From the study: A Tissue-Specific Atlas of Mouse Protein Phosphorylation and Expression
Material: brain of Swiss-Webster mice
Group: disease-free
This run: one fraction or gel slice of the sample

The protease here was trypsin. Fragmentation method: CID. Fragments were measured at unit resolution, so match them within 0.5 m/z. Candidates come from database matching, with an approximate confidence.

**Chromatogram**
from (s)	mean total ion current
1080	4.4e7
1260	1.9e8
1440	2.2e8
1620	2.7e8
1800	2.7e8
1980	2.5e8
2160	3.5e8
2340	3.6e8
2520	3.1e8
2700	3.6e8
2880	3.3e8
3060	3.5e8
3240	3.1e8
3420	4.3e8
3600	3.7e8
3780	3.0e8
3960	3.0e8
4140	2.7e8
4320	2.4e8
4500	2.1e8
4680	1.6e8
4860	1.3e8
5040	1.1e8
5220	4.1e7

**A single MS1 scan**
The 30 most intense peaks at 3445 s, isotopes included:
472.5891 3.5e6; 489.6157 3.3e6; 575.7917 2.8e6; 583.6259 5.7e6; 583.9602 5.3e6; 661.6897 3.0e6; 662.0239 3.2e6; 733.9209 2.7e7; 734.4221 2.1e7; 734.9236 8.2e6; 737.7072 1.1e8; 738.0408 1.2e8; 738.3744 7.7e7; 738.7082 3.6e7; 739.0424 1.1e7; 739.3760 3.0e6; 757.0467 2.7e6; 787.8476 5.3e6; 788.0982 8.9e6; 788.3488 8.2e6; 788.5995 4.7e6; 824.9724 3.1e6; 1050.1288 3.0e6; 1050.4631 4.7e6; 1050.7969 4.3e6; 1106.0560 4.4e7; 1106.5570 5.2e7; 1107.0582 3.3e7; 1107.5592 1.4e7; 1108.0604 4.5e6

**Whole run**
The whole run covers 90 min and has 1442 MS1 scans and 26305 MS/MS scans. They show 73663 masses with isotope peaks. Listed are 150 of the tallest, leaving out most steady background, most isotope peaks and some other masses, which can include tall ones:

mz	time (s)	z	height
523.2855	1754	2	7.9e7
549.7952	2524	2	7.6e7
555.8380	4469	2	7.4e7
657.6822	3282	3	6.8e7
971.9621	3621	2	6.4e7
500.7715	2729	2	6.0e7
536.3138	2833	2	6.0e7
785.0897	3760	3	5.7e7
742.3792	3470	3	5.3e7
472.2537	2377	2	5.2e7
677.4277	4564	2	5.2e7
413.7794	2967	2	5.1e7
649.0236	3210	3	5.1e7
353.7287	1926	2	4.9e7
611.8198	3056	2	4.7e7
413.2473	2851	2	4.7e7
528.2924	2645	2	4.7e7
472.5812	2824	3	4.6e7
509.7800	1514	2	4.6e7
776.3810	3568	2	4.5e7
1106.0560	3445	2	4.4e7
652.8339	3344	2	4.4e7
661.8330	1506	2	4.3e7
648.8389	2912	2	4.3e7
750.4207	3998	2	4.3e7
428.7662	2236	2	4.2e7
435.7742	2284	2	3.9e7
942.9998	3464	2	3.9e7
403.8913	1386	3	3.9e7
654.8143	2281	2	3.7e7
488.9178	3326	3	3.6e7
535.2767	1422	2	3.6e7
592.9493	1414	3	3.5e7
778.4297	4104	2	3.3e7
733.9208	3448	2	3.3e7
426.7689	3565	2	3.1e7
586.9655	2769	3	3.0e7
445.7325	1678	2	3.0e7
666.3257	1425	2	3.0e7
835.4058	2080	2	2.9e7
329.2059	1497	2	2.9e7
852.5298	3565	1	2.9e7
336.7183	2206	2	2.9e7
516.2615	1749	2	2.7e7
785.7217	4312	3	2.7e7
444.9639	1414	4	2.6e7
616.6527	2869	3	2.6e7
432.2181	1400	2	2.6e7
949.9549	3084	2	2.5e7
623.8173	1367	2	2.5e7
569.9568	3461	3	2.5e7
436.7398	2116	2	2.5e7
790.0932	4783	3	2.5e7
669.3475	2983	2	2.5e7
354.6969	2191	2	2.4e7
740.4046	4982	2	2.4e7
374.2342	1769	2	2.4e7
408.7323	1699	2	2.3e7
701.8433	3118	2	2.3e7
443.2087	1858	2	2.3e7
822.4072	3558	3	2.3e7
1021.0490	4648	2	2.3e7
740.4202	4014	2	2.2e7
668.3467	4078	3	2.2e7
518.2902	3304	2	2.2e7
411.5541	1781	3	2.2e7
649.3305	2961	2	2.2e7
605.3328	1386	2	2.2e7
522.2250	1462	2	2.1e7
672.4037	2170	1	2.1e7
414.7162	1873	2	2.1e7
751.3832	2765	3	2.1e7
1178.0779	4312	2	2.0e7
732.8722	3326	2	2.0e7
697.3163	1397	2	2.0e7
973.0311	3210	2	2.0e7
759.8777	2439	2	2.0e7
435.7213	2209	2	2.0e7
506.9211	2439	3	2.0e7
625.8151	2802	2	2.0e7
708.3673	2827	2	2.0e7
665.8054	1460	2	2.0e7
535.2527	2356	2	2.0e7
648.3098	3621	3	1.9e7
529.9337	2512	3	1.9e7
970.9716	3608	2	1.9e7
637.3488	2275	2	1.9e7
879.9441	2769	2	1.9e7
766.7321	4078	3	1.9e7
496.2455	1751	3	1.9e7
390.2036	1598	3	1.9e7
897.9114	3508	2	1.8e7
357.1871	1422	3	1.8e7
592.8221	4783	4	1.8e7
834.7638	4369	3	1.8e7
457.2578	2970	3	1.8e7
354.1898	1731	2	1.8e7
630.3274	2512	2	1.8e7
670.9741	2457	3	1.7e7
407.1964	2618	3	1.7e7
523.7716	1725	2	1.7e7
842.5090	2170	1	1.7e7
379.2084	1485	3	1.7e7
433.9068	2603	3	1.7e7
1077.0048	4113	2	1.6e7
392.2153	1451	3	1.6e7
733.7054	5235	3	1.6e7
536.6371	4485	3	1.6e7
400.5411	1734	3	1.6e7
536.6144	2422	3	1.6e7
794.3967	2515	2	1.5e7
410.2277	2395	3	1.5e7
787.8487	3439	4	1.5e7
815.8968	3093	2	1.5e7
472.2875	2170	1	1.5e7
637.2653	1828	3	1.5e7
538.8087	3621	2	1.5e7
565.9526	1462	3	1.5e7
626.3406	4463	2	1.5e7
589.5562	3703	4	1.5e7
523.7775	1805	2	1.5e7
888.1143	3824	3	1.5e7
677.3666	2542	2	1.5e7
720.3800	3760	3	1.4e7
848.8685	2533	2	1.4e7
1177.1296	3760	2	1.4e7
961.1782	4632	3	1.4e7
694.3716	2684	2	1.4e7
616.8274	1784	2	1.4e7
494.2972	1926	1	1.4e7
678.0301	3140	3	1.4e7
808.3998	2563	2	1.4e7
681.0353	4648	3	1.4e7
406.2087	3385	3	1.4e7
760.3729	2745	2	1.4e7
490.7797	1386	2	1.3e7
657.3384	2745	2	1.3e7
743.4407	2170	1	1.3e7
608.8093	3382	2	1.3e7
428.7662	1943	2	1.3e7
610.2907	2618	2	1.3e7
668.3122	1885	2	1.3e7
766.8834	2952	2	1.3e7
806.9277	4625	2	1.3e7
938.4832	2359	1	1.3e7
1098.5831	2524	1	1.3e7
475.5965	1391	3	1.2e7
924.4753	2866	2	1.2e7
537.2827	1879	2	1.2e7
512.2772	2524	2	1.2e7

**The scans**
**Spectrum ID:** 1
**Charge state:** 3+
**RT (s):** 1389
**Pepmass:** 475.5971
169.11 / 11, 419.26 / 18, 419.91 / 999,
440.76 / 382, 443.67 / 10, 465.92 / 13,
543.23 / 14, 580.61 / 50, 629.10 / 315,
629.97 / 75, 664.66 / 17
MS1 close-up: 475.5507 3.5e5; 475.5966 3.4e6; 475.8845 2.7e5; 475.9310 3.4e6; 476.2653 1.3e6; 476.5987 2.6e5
Call: PAPPQRPPPPSGAR (weak)
Protein: Synaptojanin-1 (Synj1, Q8CHC4), if the peptide is right
Assigned peaks: {"169.11": "b2", "419.91": "y12^3+", "580.61": "y11^2+", "629.10": "y12^2+"}

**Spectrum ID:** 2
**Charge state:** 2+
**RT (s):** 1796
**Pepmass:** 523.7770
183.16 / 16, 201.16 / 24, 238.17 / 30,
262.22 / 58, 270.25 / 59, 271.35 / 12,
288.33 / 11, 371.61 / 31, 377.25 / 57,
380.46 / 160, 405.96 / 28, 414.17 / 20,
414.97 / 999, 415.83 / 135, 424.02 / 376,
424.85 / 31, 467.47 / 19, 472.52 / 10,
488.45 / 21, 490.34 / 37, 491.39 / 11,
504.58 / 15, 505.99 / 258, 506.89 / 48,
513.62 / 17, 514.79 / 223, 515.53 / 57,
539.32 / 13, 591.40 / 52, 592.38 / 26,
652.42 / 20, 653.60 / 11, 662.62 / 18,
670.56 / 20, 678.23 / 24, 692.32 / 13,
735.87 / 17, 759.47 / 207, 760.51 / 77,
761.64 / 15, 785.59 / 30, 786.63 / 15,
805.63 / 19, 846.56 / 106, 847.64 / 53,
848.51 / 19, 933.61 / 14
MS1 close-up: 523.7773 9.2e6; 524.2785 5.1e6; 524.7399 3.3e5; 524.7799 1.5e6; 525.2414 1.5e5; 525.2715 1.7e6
Call: LSSPATLN(deam)SR (very strong)
Protein: Trypsin (P00761, Sus scrofa), a common contaminant
Assigned peaks: {"201.16": "b2", "262.22": "y2", "270.25": "b3-H2O", "377.25": "y3", "380.46": "y7^2+", "414.97": "y8-H2O^2+", "424.02": "y8^2+", "490.34": "y4", "491.39": "y4 isotope", "514.79": "parent-H2O^2+", "591.40": "y5", "592.38": "y5 isotope", "652.42": "b7-H2O", "653.60": "b7-H2O isotope", "759.47": "y7", "760.51": "y7 isotope", "785.59": "b8", "786.63": "b8 isotope", "846.56": "y8", "847.64": "y8 isotope"}

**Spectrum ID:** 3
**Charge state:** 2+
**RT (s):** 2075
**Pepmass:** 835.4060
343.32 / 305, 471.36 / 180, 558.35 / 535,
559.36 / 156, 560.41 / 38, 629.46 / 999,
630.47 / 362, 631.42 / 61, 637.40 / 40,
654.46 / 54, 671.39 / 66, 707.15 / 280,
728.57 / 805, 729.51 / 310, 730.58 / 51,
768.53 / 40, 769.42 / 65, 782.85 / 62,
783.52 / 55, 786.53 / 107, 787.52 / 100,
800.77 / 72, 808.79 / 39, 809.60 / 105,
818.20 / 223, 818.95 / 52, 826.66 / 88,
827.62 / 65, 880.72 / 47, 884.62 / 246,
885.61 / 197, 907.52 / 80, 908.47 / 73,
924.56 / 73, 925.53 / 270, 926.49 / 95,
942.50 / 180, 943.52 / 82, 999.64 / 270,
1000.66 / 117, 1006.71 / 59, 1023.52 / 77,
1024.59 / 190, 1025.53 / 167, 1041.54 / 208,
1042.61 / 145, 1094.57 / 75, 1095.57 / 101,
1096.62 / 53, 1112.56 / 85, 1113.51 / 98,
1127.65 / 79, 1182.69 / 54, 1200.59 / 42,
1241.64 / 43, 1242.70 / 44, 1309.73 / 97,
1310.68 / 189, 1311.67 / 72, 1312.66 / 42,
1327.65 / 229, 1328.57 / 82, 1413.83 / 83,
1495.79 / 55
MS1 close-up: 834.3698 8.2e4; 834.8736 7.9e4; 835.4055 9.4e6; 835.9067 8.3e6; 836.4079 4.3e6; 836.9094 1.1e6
Call: AWGNNQDGVVASQPAR (very strong)
Protein: Synaptosomal-associated protein 25 (Snap25, P60879)
Assigned peaks: {"343.32": "y3", "471.36": "y4", "558.35": "y5", "559.36": "y5 isotope", "629.46": "y6", "630.47": "y6 isotope", "654.46": "b6-NH3", "671.39": "b6", "707.15": "y14^2+", "728.57": "y7", "729.51": "y7 isotope", "768.53": "b7-H2O", "769.42": "b7-NH3", "786.53": "b7", "809.60": "y8-H2O", "826.66": "parent-H2O^2+", "884.62": "y9", "924.56": "b9-H2O", "925.53": "b9-NH3", "926.49": "b9-NH3 isotope", "942.50": "b9", "943.52": "b9 isotope", "999.64": "y10", "1000.66": "y10 isotope", "1023.52": "b10-H2O", "1024.59": "b10-NH3", "1041.54": "b10", "1042.61": "b10 isotope", "1094.57": "b11-H2O", "1095.57": "b11-NH3", "1096.62": "b11-NH3 isotope", "1112.56": "b11", "1127.65": "y11", "1182.69": "b12-NH3", "1241.64": "y12", "1309.73": "b13-H2O", "1310.68": "b13-NH3", "1311.67": "b13-NH3 isotope", "1327.65": "b13", "1328.57": "b13 isotope", "1495.79": "b15"}

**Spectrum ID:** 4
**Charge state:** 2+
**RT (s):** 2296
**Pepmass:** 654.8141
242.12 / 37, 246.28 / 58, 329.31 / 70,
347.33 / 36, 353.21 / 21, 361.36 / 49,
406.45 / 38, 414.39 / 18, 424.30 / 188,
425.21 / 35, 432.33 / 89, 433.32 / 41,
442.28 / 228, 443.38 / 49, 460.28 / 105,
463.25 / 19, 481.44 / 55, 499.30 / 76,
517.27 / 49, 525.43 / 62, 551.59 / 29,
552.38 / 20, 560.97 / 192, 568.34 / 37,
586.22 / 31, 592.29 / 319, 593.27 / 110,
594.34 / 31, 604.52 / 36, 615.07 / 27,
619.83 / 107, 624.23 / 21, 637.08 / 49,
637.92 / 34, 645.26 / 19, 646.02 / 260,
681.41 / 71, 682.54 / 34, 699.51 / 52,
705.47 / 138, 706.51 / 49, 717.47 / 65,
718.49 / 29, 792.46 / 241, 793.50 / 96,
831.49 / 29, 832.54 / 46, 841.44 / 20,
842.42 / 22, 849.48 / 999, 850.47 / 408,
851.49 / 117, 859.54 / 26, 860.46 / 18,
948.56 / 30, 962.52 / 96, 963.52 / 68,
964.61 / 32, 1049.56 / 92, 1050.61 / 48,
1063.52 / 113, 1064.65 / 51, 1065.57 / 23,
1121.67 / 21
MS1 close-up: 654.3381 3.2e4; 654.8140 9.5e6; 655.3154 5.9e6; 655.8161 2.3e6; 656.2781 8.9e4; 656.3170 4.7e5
Call: TSASIGSLC(cam)ADAR (very strong)
Protein: Myelin proteolipid protein (Plp1, P60202)
Assigned peaks: {"242.12": "b3-H2O", "246.28": "y2", "329.31": "b4-H2O", "347.33": "b4", "353.21": "y6^2+", "361.36": "y3", "414.39": "y4-H2O", "432.33": "y4", "442.28": "b5-H2O", "443.38": "b5-H2O isotope", "460.28": "b5", "499.30": "b6-H2O", "517.27": "b6", "525.43": "y10^2+", "560.97": "y11^2+", "592.29": "y5", "593.27": "y5 isotope", "646.02": "parent-H2O^2+", "699.51": "b8-H2O", "705.47": "y6", "706.51": "y6 isotope", "717.47": "b8", "718.49": "b8 isotope", "792.46": "y7", "793.50": "y7 isotope", "831.49": "y8-H2O", "849.48": "y8", "850.47": "y8 isotope", "859.54": "b9-H2O", "948.56": "b10", "962.52": "y9", "963.52": "y9 isotope", "1049.56": "y10", "1050.61": "y10 isotope", "1063.52": "b11", "1064.65": "b11 isotope"}

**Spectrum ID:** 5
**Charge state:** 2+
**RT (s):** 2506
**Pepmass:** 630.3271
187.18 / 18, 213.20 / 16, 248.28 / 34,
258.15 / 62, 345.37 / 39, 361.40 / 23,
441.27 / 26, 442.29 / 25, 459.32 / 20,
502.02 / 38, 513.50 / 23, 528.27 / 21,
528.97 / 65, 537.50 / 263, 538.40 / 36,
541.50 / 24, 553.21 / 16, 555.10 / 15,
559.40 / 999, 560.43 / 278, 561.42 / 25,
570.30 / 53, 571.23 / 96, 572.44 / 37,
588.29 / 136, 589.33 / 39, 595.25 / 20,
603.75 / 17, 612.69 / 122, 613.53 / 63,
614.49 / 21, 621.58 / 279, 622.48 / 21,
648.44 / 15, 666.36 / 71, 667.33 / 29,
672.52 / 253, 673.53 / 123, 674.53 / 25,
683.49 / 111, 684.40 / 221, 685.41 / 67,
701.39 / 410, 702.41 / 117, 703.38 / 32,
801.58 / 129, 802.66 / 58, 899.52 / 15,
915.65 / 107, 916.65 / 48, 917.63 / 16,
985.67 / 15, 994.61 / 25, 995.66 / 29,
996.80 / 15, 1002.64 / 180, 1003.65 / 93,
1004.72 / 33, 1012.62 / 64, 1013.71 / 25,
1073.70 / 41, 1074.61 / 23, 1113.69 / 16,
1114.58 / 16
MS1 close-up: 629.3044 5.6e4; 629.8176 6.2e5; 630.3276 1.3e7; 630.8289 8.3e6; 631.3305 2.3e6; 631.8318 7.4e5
Call: DAASNEIPTLTK (very strong)
Protein: Reticulon-4 (Rtn4, Q99P72)
Assigned peaks: {"187.18": "b2", "248.28": "y2", "258.15": "b3", "345.37": "b4", "361.40": "y3", "441.27": "b5-H2O", "459.32": "b5", "502.02": "y9^2+", "537.50": "y10^2+", "541.50": "y5-H2O", "559.40": "y5", "560.43": "y5 isotope", "570.30": "b6-H2O", "571.23": "b6-NH3", "588.29": "b6", "589.33": "b6 isotope", "621.58": "parent-H2O^2+", "672.52": "y6", "673.53": "y6 isotope", "683.49": "b7-H2O", "684.40": "b7-NH3", "685.41": "b7-NH3 isotope", "701.39": "b7", "702.41": "b7 isotope", "801.58": "y7", "802.66": "y7 isotope", "899.52": "b9", "915.65": "y8", "916.65": "y8 isotope", "994.61": "b10-H2O", "995.66": "b10-NH3", "996.80": "b10-NH3 isotope", "1002.64": "y9", "1003.65": "y9 isotope", "1012.62": "b10", "1013.71": "b10 isotope", "1073.70": "y10", "1074.61": "y10 isotope", "1113.69": "b11"}

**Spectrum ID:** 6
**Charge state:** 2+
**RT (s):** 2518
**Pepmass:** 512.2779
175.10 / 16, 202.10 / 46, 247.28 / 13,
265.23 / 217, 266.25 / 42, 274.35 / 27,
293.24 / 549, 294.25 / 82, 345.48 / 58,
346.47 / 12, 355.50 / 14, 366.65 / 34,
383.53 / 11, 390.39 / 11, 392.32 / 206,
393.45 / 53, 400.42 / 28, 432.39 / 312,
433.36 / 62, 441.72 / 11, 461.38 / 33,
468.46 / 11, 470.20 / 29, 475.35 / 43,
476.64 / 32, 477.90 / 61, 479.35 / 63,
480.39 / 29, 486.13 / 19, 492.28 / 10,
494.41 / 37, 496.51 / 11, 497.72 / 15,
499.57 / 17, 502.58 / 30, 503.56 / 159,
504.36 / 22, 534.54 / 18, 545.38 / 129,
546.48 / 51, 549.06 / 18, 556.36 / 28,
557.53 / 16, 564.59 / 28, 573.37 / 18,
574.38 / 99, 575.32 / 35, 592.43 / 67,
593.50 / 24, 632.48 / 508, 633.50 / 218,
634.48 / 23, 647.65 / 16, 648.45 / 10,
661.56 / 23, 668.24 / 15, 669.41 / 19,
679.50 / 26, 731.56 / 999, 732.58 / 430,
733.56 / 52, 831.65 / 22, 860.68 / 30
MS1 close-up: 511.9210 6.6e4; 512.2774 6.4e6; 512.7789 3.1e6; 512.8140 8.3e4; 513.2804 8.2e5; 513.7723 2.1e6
Call: YEVSISAVR (very strong)
Protein: Tenascin-R (Tnr, Q8BYI9)
Assigned peaks: {"265.23": "a2", "274.35": "y2", "293.24": "b2", "345.48": "y3", "392.32": "b3", "393.45": "b3 isotope", "432.39": "y4", "433.36": "y4 isotope", "461.38": "b4-H2O", "479.35": "b4", "503.56": "parent-H2O^2+", "545.38": "y5", "546.48": "y5 isotope", "574.38": "b5-H2O", "575.32": "b5-H2O isotope", "592.43": "b5", "593.50": "b5 isotope", "632.48": "y6", "633.50": "y6 isotope", "661.56": "b6-H2O", "679.50": "b6", "731.56": "y7", "732.58": "y7 isotope", "831.65": "b8-H2O", "860.68": "y8"}

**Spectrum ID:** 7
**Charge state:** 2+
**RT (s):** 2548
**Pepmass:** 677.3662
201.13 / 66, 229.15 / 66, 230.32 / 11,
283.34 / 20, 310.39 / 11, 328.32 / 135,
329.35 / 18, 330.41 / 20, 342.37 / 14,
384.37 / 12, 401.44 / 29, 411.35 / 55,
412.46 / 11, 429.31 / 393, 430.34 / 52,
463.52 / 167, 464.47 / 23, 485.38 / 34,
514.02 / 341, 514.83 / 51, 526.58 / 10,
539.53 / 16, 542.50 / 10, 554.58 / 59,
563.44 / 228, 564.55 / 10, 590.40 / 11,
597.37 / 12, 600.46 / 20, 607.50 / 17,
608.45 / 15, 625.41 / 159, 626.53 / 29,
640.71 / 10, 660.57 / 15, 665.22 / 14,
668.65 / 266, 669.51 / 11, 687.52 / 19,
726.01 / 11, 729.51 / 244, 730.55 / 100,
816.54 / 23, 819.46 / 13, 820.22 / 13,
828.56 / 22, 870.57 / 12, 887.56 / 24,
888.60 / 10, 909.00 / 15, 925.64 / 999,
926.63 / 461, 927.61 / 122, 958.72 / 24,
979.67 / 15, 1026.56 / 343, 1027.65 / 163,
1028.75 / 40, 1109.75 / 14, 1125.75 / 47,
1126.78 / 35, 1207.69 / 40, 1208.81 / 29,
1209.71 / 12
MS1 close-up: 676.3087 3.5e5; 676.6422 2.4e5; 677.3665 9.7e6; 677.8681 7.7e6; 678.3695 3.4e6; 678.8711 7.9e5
Call: DIVTPVPQEEVK (very strong)
Protein: Calcium-dependent secretion activator 1 (Cadps, Q80TJ1)
Assigned peaks: {"201.13": "a2", "229.15": "b2", "328.32": "b3", "401.44": "a4", "411.35": "b4-H2O", "412.46": "b4-H2O isotope", "429.31": "b4", "430.34": "b4 isotope", "463.52": "y8^2+", "514.02": "y9^2+", "563.44": "y10^2+", "625.41": "b6", "626.53": "b6 isotope", "668.65": "parent-H2O^2+", "729.51": "y6", "730.55": "y6 isotope", "828.56": "y7", "925.64": "y8", "926.63": "y8 isotope", "1026.56": "y9", "1027.65": "y9 isotope", "1125.75": "y10", "1126.78": "y10 isotope", "1207.69": "b11", "1208.81": "b11 isotope"}

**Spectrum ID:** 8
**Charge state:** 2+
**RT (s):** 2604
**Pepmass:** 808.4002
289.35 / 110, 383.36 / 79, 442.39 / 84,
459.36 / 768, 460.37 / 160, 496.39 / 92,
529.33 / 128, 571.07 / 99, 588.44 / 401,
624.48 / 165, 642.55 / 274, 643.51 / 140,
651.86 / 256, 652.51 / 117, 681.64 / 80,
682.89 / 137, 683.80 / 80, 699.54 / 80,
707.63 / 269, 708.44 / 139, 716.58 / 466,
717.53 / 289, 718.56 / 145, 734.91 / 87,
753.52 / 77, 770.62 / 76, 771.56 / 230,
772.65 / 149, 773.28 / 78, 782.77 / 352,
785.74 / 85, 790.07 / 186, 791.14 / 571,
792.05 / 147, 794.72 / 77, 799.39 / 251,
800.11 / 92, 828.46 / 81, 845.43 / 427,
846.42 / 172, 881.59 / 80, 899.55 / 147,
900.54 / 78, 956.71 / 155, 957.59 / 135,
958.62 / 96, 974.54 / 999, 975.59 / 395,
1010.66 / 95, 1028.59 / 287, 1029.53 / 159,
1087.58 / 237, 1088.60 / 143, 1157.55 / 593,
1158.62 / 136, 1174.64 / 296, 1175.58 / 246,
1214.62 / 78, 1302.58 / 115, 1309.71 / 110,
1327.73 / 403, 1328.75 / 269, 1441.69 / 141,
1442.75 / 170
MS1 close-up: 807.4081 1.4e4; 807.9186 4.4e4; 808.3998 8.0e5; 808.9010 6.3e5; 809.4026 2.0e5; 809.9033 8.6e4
Call: AIEQSIEQEEGLNR (very strong)
Protein: Syntaxin-1B (Stx1b, P61264)
Assigned peaks: {"289.35": "y2", "442.39": "b4", "459.36": "y4", "460.37": "y4 isotope", "529.33": "b5", "588.44": "y5", "624.48": "b6-H2O", "642.55": "b6", "643.51": "b6 isotope", "651.86": "y11^2+", "699.54": "y6-H2O", "716.58": "y12^2+", "753.52": "b7-H2O", "771.56": "b7", "772.65": "b7 isotope", "773.28": "y13^2+", "799.39": "parent-H2O^2+", "828.46": "y7-NH3", "845.43": "y7", "846.42": "y7 isotope", "881.59": "b8-H2O", "899.55": "b8", "900.54": "b8 isotope", "974.54": "y8", "975.59": "y8 isotope", "1010.66": "b9-H2O", "1028.59": "b9", "1029.53": "b9 isotope", "1087.58": "y9", "1088.60": "y9 isotope", "1157.55": "b10", "1158.62": "b10 isotope", "1174.64": "y10", "1175.58": "y10 isotope", "1214.62": "b11", "1302.58": "y11", "1309.71": "b12-H2O", "1327.73": "b12", "1328.75": "b12 isotope", "1441.69": "b13"}

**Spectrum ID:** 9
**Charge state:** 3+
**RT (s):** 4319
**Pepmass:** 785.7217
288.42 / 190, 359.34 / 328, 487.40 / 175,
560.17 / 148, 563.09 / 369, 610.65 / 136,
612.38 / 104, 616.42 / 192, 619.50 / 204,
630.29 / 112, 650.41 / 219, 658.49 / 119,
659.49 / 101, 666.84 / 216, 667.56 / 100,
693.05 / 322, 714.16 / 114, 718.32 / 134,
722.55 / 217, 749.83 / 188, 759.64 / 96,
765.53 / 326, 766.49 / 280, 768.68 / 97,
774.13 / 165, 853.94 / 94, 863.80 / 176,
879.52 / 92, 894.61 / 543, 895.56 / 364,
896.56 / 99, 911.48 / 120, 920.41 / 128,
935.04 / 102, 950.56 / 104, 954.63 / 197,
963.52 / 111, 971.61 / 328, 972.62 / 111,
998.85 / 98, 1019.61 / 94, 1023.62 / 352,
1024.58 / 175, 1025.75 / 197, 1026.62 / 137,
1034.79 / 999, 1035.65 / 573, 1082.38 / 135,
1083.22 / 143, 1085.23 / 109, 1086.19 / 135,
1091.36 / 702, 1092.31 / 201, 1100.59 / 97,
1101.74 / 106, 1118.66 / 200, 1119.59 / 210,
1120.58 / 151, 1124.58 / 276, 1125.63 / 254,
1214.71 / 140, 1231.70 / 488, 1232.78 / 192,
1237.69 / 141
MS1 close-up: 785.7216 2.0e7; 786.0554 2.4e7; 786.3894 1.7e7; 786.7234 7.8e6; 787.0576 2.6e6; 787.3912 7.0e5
Call: SVNESLNNLFITEEDYQALR (very strong)
Protein: Clathrin heavy chain 1 (Cltc, Q68FD5)
Assigned peaks: {"288.42": "y2", "359.34": "y3", "487.40": "y4", "560.17": "b10^2+", "563.09": "y9^2+", "612.38": "b6-H2O", "616.42": "b11^2+", "619.50": "y10^2+", "650.41": "y5", "693.05": "y11^2+", "722.55": "b13-H2O^2+", "749.83": "y12^2+", "765.53": "y6", "863.80": "y14^2+", "894.61": "y7", "895.56": "y7 isotope", "920.41": "y15^2+", "935.04": "b16^2+", "954.63": "y16-H2O^2+ or b9-NH3", "963.52": "y16^2+", "971.61": "b9", "972.62": "b9 isotope", "1023.62": "y8", "1024.58": "y8 isotope", "1025.75": "b18-H2O^2+", "1034.79": "b18^2+", "1085.23": "y18^2+", "1091.36": "b19^2+", "1118.66": "b10", "1124.58": "y9", "1231.70": "b11", "1232.78": "b11 isotope", "1237.69": "y10"}

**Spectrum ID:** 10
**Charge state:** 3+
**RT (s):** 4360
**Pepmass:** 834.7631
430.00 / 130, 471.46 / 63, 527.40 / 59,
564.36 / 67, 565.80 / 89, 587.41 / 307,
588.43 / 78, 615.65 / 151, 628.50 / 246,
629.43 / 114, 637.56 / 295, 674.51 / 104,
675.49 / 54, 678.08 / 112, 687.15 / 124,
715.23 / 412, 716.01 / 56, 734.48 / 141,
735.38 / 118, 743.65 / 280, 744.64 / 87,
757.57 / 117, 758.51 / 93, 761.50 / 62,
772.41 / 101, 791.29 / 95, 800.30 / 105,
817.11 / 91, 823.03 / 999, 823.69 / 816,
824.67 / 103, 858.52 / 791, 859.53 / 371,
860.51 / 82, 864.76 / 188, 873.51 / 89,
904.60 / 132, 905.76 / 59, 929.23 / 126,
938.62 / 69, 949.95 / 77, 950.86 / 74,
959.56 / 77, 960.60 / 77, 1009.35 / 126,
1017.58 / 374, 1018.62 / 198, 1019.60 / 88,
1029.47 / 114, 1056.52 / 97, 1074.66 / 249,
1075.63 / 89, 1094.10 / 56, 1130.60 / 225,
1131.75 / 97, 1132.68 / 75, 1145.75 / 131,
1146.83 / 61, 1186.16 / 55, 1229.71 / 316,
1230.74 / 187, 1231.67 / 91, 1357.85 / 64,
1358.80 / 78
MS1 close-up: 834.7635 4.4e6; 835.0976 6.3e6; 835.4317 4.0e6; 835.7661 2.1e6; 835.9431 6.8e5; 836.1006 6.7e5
Call: IGQESLEFILVQADTPSSPSIDR (very strong)
Protein: Neural cell adhesion molecule 1 (Ncam1, P13595)
Assigned peaks: {"430.00": "y8^2+", "564.36": "y11-H2O^2+", "587.41": "y5", "588.43": "y5 isotope", "615.65": "b11^2+", "628.50": "b6", "629.43": "b6 isotope", "637.56": "y12^2+", "674.51": "y6", "675.49": "y6 isotope", "678.08": "y13-H2O^2+", "687.15": "y13^2+", "715.23": "b13^2+", "743.65": "y14^2+", "757.57": "b7", "761.50": "y7", "772.41": "b14^2+", "800.30": "y15^2+", "823.03": "b15^2+", "858.52": "y8", "859.53": "y8 isotope", "864.76": "y16-H2O^2+", "873.51": "y16^2+", "904.60": "b8", "905.76": "b8 isotope", "929.23": "y17-H2O^2+", "959.56": "y9", "1017.58": "b9", "1018.62": "b9 isotope", "1056.52": "y10-H2O", "1074.66": "y10", "1075.63": "y10 isotope", "1130.60": "b10", "1131.75": "b10 isotope", "1145.75": "y11", "1146.83": "y11 isotope", "1186.16": "y22-H2O^2+", "1229.71": "b11", "1230.74": "b11 isotope", "1357.85": "b12"}

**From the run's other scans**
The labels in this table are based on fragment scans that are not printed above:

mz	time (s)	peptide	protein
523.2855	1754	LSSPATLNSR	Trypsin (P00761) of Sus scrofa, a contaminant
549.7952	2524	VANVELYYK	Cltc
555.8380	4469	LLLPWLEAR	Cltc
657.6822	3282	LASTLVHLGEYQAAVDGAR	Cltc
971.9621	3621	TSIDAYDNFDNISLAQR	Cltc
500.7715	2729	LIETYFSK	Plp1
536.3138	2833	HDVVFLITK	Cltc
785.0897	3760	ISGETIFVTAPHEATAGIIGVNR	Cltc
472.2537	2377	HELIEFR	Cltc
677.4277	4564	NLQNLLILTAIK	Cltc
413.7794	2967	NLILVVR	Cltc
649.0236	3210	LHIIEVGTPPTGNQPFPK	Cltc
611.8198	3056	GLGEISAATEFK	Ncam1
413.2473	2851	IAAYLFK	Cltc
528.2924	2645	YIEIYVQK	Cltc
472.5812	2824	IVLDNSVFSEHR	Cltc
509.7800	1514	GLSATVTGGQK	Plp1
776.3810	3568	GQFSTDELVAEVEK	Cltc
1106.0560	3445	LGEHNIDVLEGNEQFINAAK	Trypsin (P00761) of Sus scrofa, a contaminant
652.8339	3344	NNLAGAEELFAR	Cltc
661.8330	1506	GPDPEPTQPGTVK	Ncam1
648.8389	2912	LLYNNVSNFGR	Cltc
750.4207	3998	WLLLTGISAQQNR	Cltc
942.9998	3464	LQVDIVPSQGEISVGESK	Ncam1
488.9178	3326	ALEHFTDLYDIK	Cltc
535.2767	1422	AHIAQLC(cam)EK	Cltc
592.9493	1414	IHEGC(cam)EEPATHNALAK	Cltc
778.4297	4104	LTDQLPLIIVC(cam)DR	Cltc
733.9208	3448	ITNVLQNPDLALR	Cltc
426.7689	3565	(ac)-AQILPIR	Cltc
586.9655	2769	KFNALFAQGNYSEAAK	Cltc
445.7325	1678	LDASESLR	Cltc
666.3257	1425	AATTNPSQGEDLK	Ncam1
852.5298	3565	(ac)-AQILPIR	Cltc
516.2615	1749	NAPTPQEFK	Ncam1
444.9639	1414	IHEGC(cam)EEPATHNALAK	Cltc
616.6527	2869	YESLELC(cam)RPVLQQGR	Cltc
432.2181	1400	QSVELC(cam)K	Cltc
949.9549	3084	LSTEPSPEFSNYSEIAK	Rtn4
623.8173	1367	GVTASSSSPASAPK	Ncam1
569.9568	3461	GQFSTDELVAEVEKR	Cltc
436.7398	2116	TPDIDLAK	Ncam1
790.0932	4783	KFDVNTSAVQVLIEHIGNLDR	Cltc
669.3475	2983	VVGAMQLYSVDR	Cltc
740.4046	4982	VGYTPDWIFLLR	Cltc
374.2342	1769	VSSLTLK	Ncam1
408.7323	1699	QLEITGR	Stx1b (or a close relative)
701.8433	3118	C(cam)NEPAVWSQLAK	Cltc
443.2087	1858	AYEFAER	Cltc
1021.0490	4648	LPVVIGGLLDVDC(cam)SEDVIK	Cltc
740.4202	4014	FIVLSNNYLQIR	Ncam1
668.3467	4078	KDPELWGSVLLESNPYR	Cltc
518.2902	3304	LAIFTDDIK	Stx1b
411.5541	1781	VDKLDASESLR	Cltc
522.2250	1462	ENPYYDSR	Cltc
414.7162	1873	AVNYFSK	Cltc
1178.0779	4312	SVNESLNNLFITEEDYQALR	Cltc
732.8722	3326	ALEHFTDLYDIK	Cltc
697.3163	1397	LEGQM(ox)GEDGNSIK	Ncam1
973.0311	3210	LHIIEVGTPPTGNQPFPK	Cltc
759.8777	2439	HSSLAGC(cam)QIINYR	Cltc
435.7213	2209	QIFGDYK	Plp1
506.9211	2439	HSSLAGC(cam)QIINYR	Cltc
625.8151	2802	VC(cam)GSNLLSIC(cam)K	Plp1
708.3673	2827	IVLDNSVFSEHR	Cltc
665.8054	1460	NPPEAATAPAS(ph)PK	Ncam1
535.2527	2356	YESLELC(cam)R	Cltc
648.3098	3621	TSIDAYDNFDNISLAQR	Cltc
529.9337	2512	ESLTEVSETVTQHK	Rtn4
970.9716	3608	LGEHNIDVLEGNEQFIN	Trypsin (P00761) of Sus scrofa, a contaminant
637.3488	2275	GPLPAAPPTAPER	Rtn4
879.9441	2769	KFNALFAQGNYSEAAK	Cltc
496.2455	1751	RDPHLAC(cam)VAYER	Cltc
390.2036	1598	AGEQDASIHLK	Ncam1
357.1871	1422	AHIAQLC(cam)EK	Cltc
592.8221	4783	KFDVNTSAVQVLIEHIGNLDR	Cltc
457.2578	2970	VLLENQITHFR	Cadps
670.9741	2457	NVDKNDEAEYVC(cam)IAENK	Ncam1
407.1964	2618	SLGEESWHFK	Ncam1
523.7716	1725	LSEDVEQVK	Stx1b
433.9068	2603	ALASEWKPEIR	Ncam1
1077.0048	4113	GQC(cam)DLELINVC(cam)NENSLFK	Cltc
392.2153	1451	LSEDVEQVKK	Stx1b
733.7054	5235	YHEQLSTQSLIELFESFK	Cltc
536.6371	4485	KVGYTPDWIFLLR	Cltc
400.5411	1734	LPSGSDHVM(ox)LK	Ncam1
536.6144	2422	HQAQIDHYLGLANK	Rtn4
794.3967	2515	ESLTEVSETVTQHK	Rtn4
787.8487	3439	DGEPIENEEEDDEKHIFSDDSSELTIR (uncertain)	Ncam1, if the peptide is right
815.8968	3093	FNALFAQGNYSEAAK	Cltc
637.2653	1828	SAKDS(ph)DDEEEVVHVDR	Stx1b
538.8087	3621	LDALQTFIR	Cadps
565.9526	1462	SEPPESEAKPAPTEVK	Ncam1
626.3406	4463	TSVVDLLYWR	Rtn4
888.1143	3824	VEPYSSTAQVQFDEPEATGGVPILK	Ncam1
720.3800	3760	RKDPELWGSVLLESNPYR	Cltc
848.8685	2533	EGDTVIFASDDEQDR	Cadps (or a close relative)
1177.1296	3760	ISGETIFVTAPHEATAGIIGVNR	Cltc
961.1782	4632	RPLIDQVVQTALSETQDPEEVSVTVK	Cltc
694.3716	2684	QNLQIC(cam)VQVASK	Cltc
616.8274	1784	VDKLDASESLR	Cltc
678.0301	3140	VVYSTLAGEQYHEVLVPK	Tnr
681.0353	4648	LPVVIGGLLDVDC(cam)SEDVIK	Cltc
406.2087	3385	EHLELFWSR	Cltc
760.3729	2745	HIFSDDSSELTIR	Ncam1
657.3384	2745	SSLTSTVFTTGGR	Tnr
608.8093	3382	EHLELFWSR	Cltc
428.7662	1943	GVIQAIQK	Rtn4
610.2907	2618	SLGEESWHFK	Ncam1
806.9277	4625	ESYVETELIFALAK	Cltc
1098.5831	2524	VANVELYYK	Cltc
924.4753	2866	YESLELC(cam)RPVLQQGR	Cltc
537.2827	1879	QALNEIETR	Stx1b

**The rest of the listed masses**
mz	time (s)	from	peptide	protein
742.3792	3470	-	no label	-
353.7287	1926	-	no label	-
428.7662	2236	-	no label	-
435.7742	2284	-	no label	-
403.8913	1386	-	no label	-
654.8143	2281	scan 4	TSASIGSLC(cam)ADAR	Plp1
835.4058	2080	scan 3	AWGNNQDGVVASQPAR	Snap25
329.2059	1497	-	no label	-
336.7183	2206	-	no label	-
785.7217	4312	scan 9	SVNESLNNLFITEEDYQALR	Cltc
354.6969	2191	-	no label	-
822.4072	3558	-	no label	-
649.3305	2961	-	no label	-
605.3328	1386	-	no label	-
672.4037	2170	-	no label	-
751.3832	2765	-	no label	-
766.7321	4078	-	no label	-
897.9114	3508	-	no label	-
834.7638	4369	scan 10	IGQESLEFILVQADTPSSPSIDR	Ncam1
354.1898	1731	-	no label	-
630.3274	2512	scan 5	DAASNEIPTLTK	Rtn4
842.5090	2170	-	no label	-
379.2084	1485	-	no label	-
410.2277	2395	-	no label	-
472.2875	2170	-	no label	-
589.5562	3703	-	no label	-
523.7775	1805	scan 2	LSSPATLN(deam)SR	Trypsin (P00761) of Sus scrofa, a contaminant
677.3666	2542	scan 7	DIVTPVPQEEVK	Cadps
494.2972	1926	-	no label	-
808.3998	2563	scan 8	AIEQSIEQEEGLNR	Stx1b
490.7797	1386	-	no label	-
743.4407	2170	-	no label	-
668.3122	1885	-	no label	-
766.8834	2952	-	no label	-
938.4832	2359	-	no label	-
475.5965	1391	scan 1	PAPPQRPPPPSGAR (uncertain)	Synj1, if the peptide is right
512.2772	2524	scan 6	YEVSISAVR	Tnr

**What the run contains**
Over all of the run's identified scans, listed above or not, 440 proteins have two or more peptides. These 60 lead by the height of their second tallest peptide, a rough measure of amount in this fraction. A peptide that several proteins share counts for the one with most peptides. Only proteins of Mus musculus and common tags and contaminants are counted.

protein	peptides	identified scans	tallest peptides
Trypsin (P00761, Sus scrofa), a common contaminant	13	39	1.1e8 9.8e7 7.9e7
Clathrin heavy chain 1 (Cltc, Q68FD5)	181	638	7.6e7 7.4e7 6.9e7
Myelin proteolipid protein (Plp1, P60202)	7	18	6.0e7 4.6e7 3.7e7
Neural cell adhesion molecule 1 (Ncam1, P13595)	61	317	4.7e7 4.3e7 3.9e7
Syntaxin-1B (Stx1b, P61264)	19	69	2.3e7 2.2e7 1.7e7
Reticulon-4 (Rtn4, Q99P72)	62	233	2.5e7 1.9e7 1.8e7
Calcium-dependent secretion activator 1 (Cadps, Q80TJ1)	62	172	1.8e7 1.5e7 1.5e7
Tenascin-R (Tnr, Q8BYI9)	48	120	1.4e7 1.3e7 1.2e7
Sodium/potassium-transporting ATPase subunit alpha-3 (Atp1a3, Q6PIC6)	39	80	1.3e7 1.2e7 1.0e7
Neurofascin (Nfasc, Q810U3)	45	100	1.1e7 9.9e6 9.2e6
Plasma membrane calcium-transporting ATPase 1 (Atp2b1, G5E829)	36	75	1.0e7 9.5e6 9.1e6
Synaptosomal-associated protein 25 (Snap25, P60879)	11	25	2.9e7 8.7e6 2.1e6
Synaptojanin-1 (Synj1, Q8CHC4)	56	110	1.2e7 8.5e6 6.6e6
Kinesin-like protein KIF21A (Kif21a, Q9QXL2)	48	88	8.0e6 7.7e6 5.4e6
Syntaxin-1A (Stx1a, O35526)	12	28	7.3e6 7.2e6 4.1e6
MAP kinase-activating death domain protein (Madd, Q80U28)	63	109	7.8e6 7.0e6 5.7e6
Rho-associated protein kinase 2 (Rock2, P70336)	62	102	7.3e6 6.9e6 6.5e6
Kinesin-like protein KIF1A (Kif1a, P33173)	75	126	6.9e6 6.6e6 5.8e6
Neural cell adhesion molecule L1-like protein (Chl1, P70232)	49	86	6.8e6 6.6e6 4.9e6
Plasma membrane calcium-transporting ATPase 2 (Atp2b2, Q9R0K7)	19	33	7.0e6 6.6e6 6.4e6
Ras-related protein Rab-3A (Rab3a, P63011)	10	25	1.0e7 6.6e6 5.7e6
ADP/ATP translocase 1 (Slc25a4, P48962)	14	19	7.7e6 6.5e6 3.7e6
Microtubule-associated protein 2 (Map2, P20357)	59	111	6.2e6 6.0e6 5.2e6
Phosphatidylinositol 4-kinase alpha (Pi4ka, E9Q3L2)	71	126	8.5e6 5.9e6 5.1e6
Bifunctional glutamate/proline--tRNA ligase (Eprs1, Q8CGC7)	63	124	1.1e7 5.9e6 5.6e6
WD repeat-containing protein 7 (Wdr7, Q920I9)	58	118	7.8e6 5.9e6 5.7e6
Early endosome antigen 1 (Eea1, Q8BL66)	55	97	6.4e6 5.9e6 5.1e6
Microtubule-associated protein 4 (Map4, P27546)	34	71	6.7e6 5.9e6 4.5e6
Keratin, type II cytoskeletal 1 (KRT1, P04264, Homo sapiens), a common contaminant	20	35	8.7e6 5.6e6 4.7e6
Dynactin subunit 1 (Dctn1, O08788)	44	80	6.7e6 5.2e6 5.0e6
(E3-independent) E2 ubiquitin-conjugating enzyme UBE2O (Ube2o, Q6ZPJ3)	50	102	5.1e6 5.1e6 4.9e6
Brevican core protein (Bcan, Q61361)	24	51	6.7e6 5.0e6 4.1e6
Plexin-A1 (Plxna1, P70206)	56	86	5.2e6 4.9e6 4.7e6
Neurocan core protein (Ncan, P55066)	22	38	1.0e7 4.9e6 3.9e6
Synaptic vesicle glycoprotein 2A (Sv2a, Q9JIS5)	13	24	4.9e6 4.9e6 2.7e6
Neurexin-1 (Nrxn1, Q9CS84)	37	59	5.9e6 4.6e6 4.1e6
Protocadherin 1 (Pcdh1, F7BJK1)	24	52	6.6e6 4.6e6 3.8e6
Glycogen debranching enzyme (Agl, F8VPN4)	60	91	7.5e6 4.5e6 4.2e6
Tenascin (Tnc, Q80YX1)	35	53	4.7e6 4.3e6 3.7e6
Excitatory amino acid transporter 2 (Slc1a2, P43006)	9	19	4.3e6 4.2e6 1.4e6
Cytosolic acyl coenzyme A thioester hydrolase (Acot7, Q91V12)	9	13	8.1e6 4.2e6 1.6e6
UDP-glucose:glycoprotein glucosyltransferase 1 (Uggt1, Q6P5E4)	46	83	4.6e6 3.9e6 3.3e6
Plexin-A4 (Plxna4, Q80UG2)	50	73	4.7e6 3.7e6 3.0e6
Eukaryotic translation initiation factor 3 subunit A (Eif3a, P23116)	43	85	4.2e6 3.5e6 3.4e6
Intersectin-1 (Itsn1, Q9Z0R4)	37	52	4.4e6 3.5e6 2.9e6
Elongation factor 1-alpha 2 (Eef1a2, P62631)	10	13	4.3e6 3.5e6 1.3e6
Rap guanine nucleotide exchange factor 2 (Rapgef2, Q8CHG7)	46	70	4.0e6 3.4e6 3.2e6
CAP-Gly domain-containing linker protein 1 (Clip1, Q922J3)	45	67	3.9e6 3.4e6 3.2e6
Eukaryotic translation initiation factor 4 gamma 1 (Eif4g1, Q6NZJ6)	33	48	4.7e6 3.3e6 2.9e6
Myotubularin-related protein 5 (Sbf1, Q6ZPE2)	54	88	3.3e6 3.1e6 3.0e6
Keratin, type I cytoskeletal 10 (KRT10, P13645, Homo sapiens), a common contaminant	18	21	3.6e6 3.1e6 2.7e6
Protocadherin 1 (Pcdh1, Q8CFX3)	3	8	3.4e6 3.1e6 2.8e6
Serine/threonine-protein kinase MRCK beta (Cdc42bpb, Q7TT50)	50	77	3.0e6 3.0e6 2.8e6
STE20-like serine/threonine-protein kinase (Slk, O54988)	35	59	3.5e6 3.0e6 2.8e6
Neogenin (Neo1, P97798)	34	53	3.0e6 2.9e6 2.6e6
Caskin-1 (Caskin1, Q6P9K8)	37	62	4.0e6 2.8e6 2.8e6
Neural cell adhesion molecule L1 (L1cam, P11627)	28	54	3.4e6 2.8e6 2.3e6
Ankyrin-2 (Ank2, Q8C8R3)	67	102	3.1e6 2.6e6 2.6e6
Contactin-associated protein-like 2 (Cntnap2, Q9CPW0)	29	46	3.2e6 2.6e6 2.5e6
Calcium-transporting ATPase (Atp2b3, Q0VF55)	13	19	3.9e6 2.6e6 2.5e6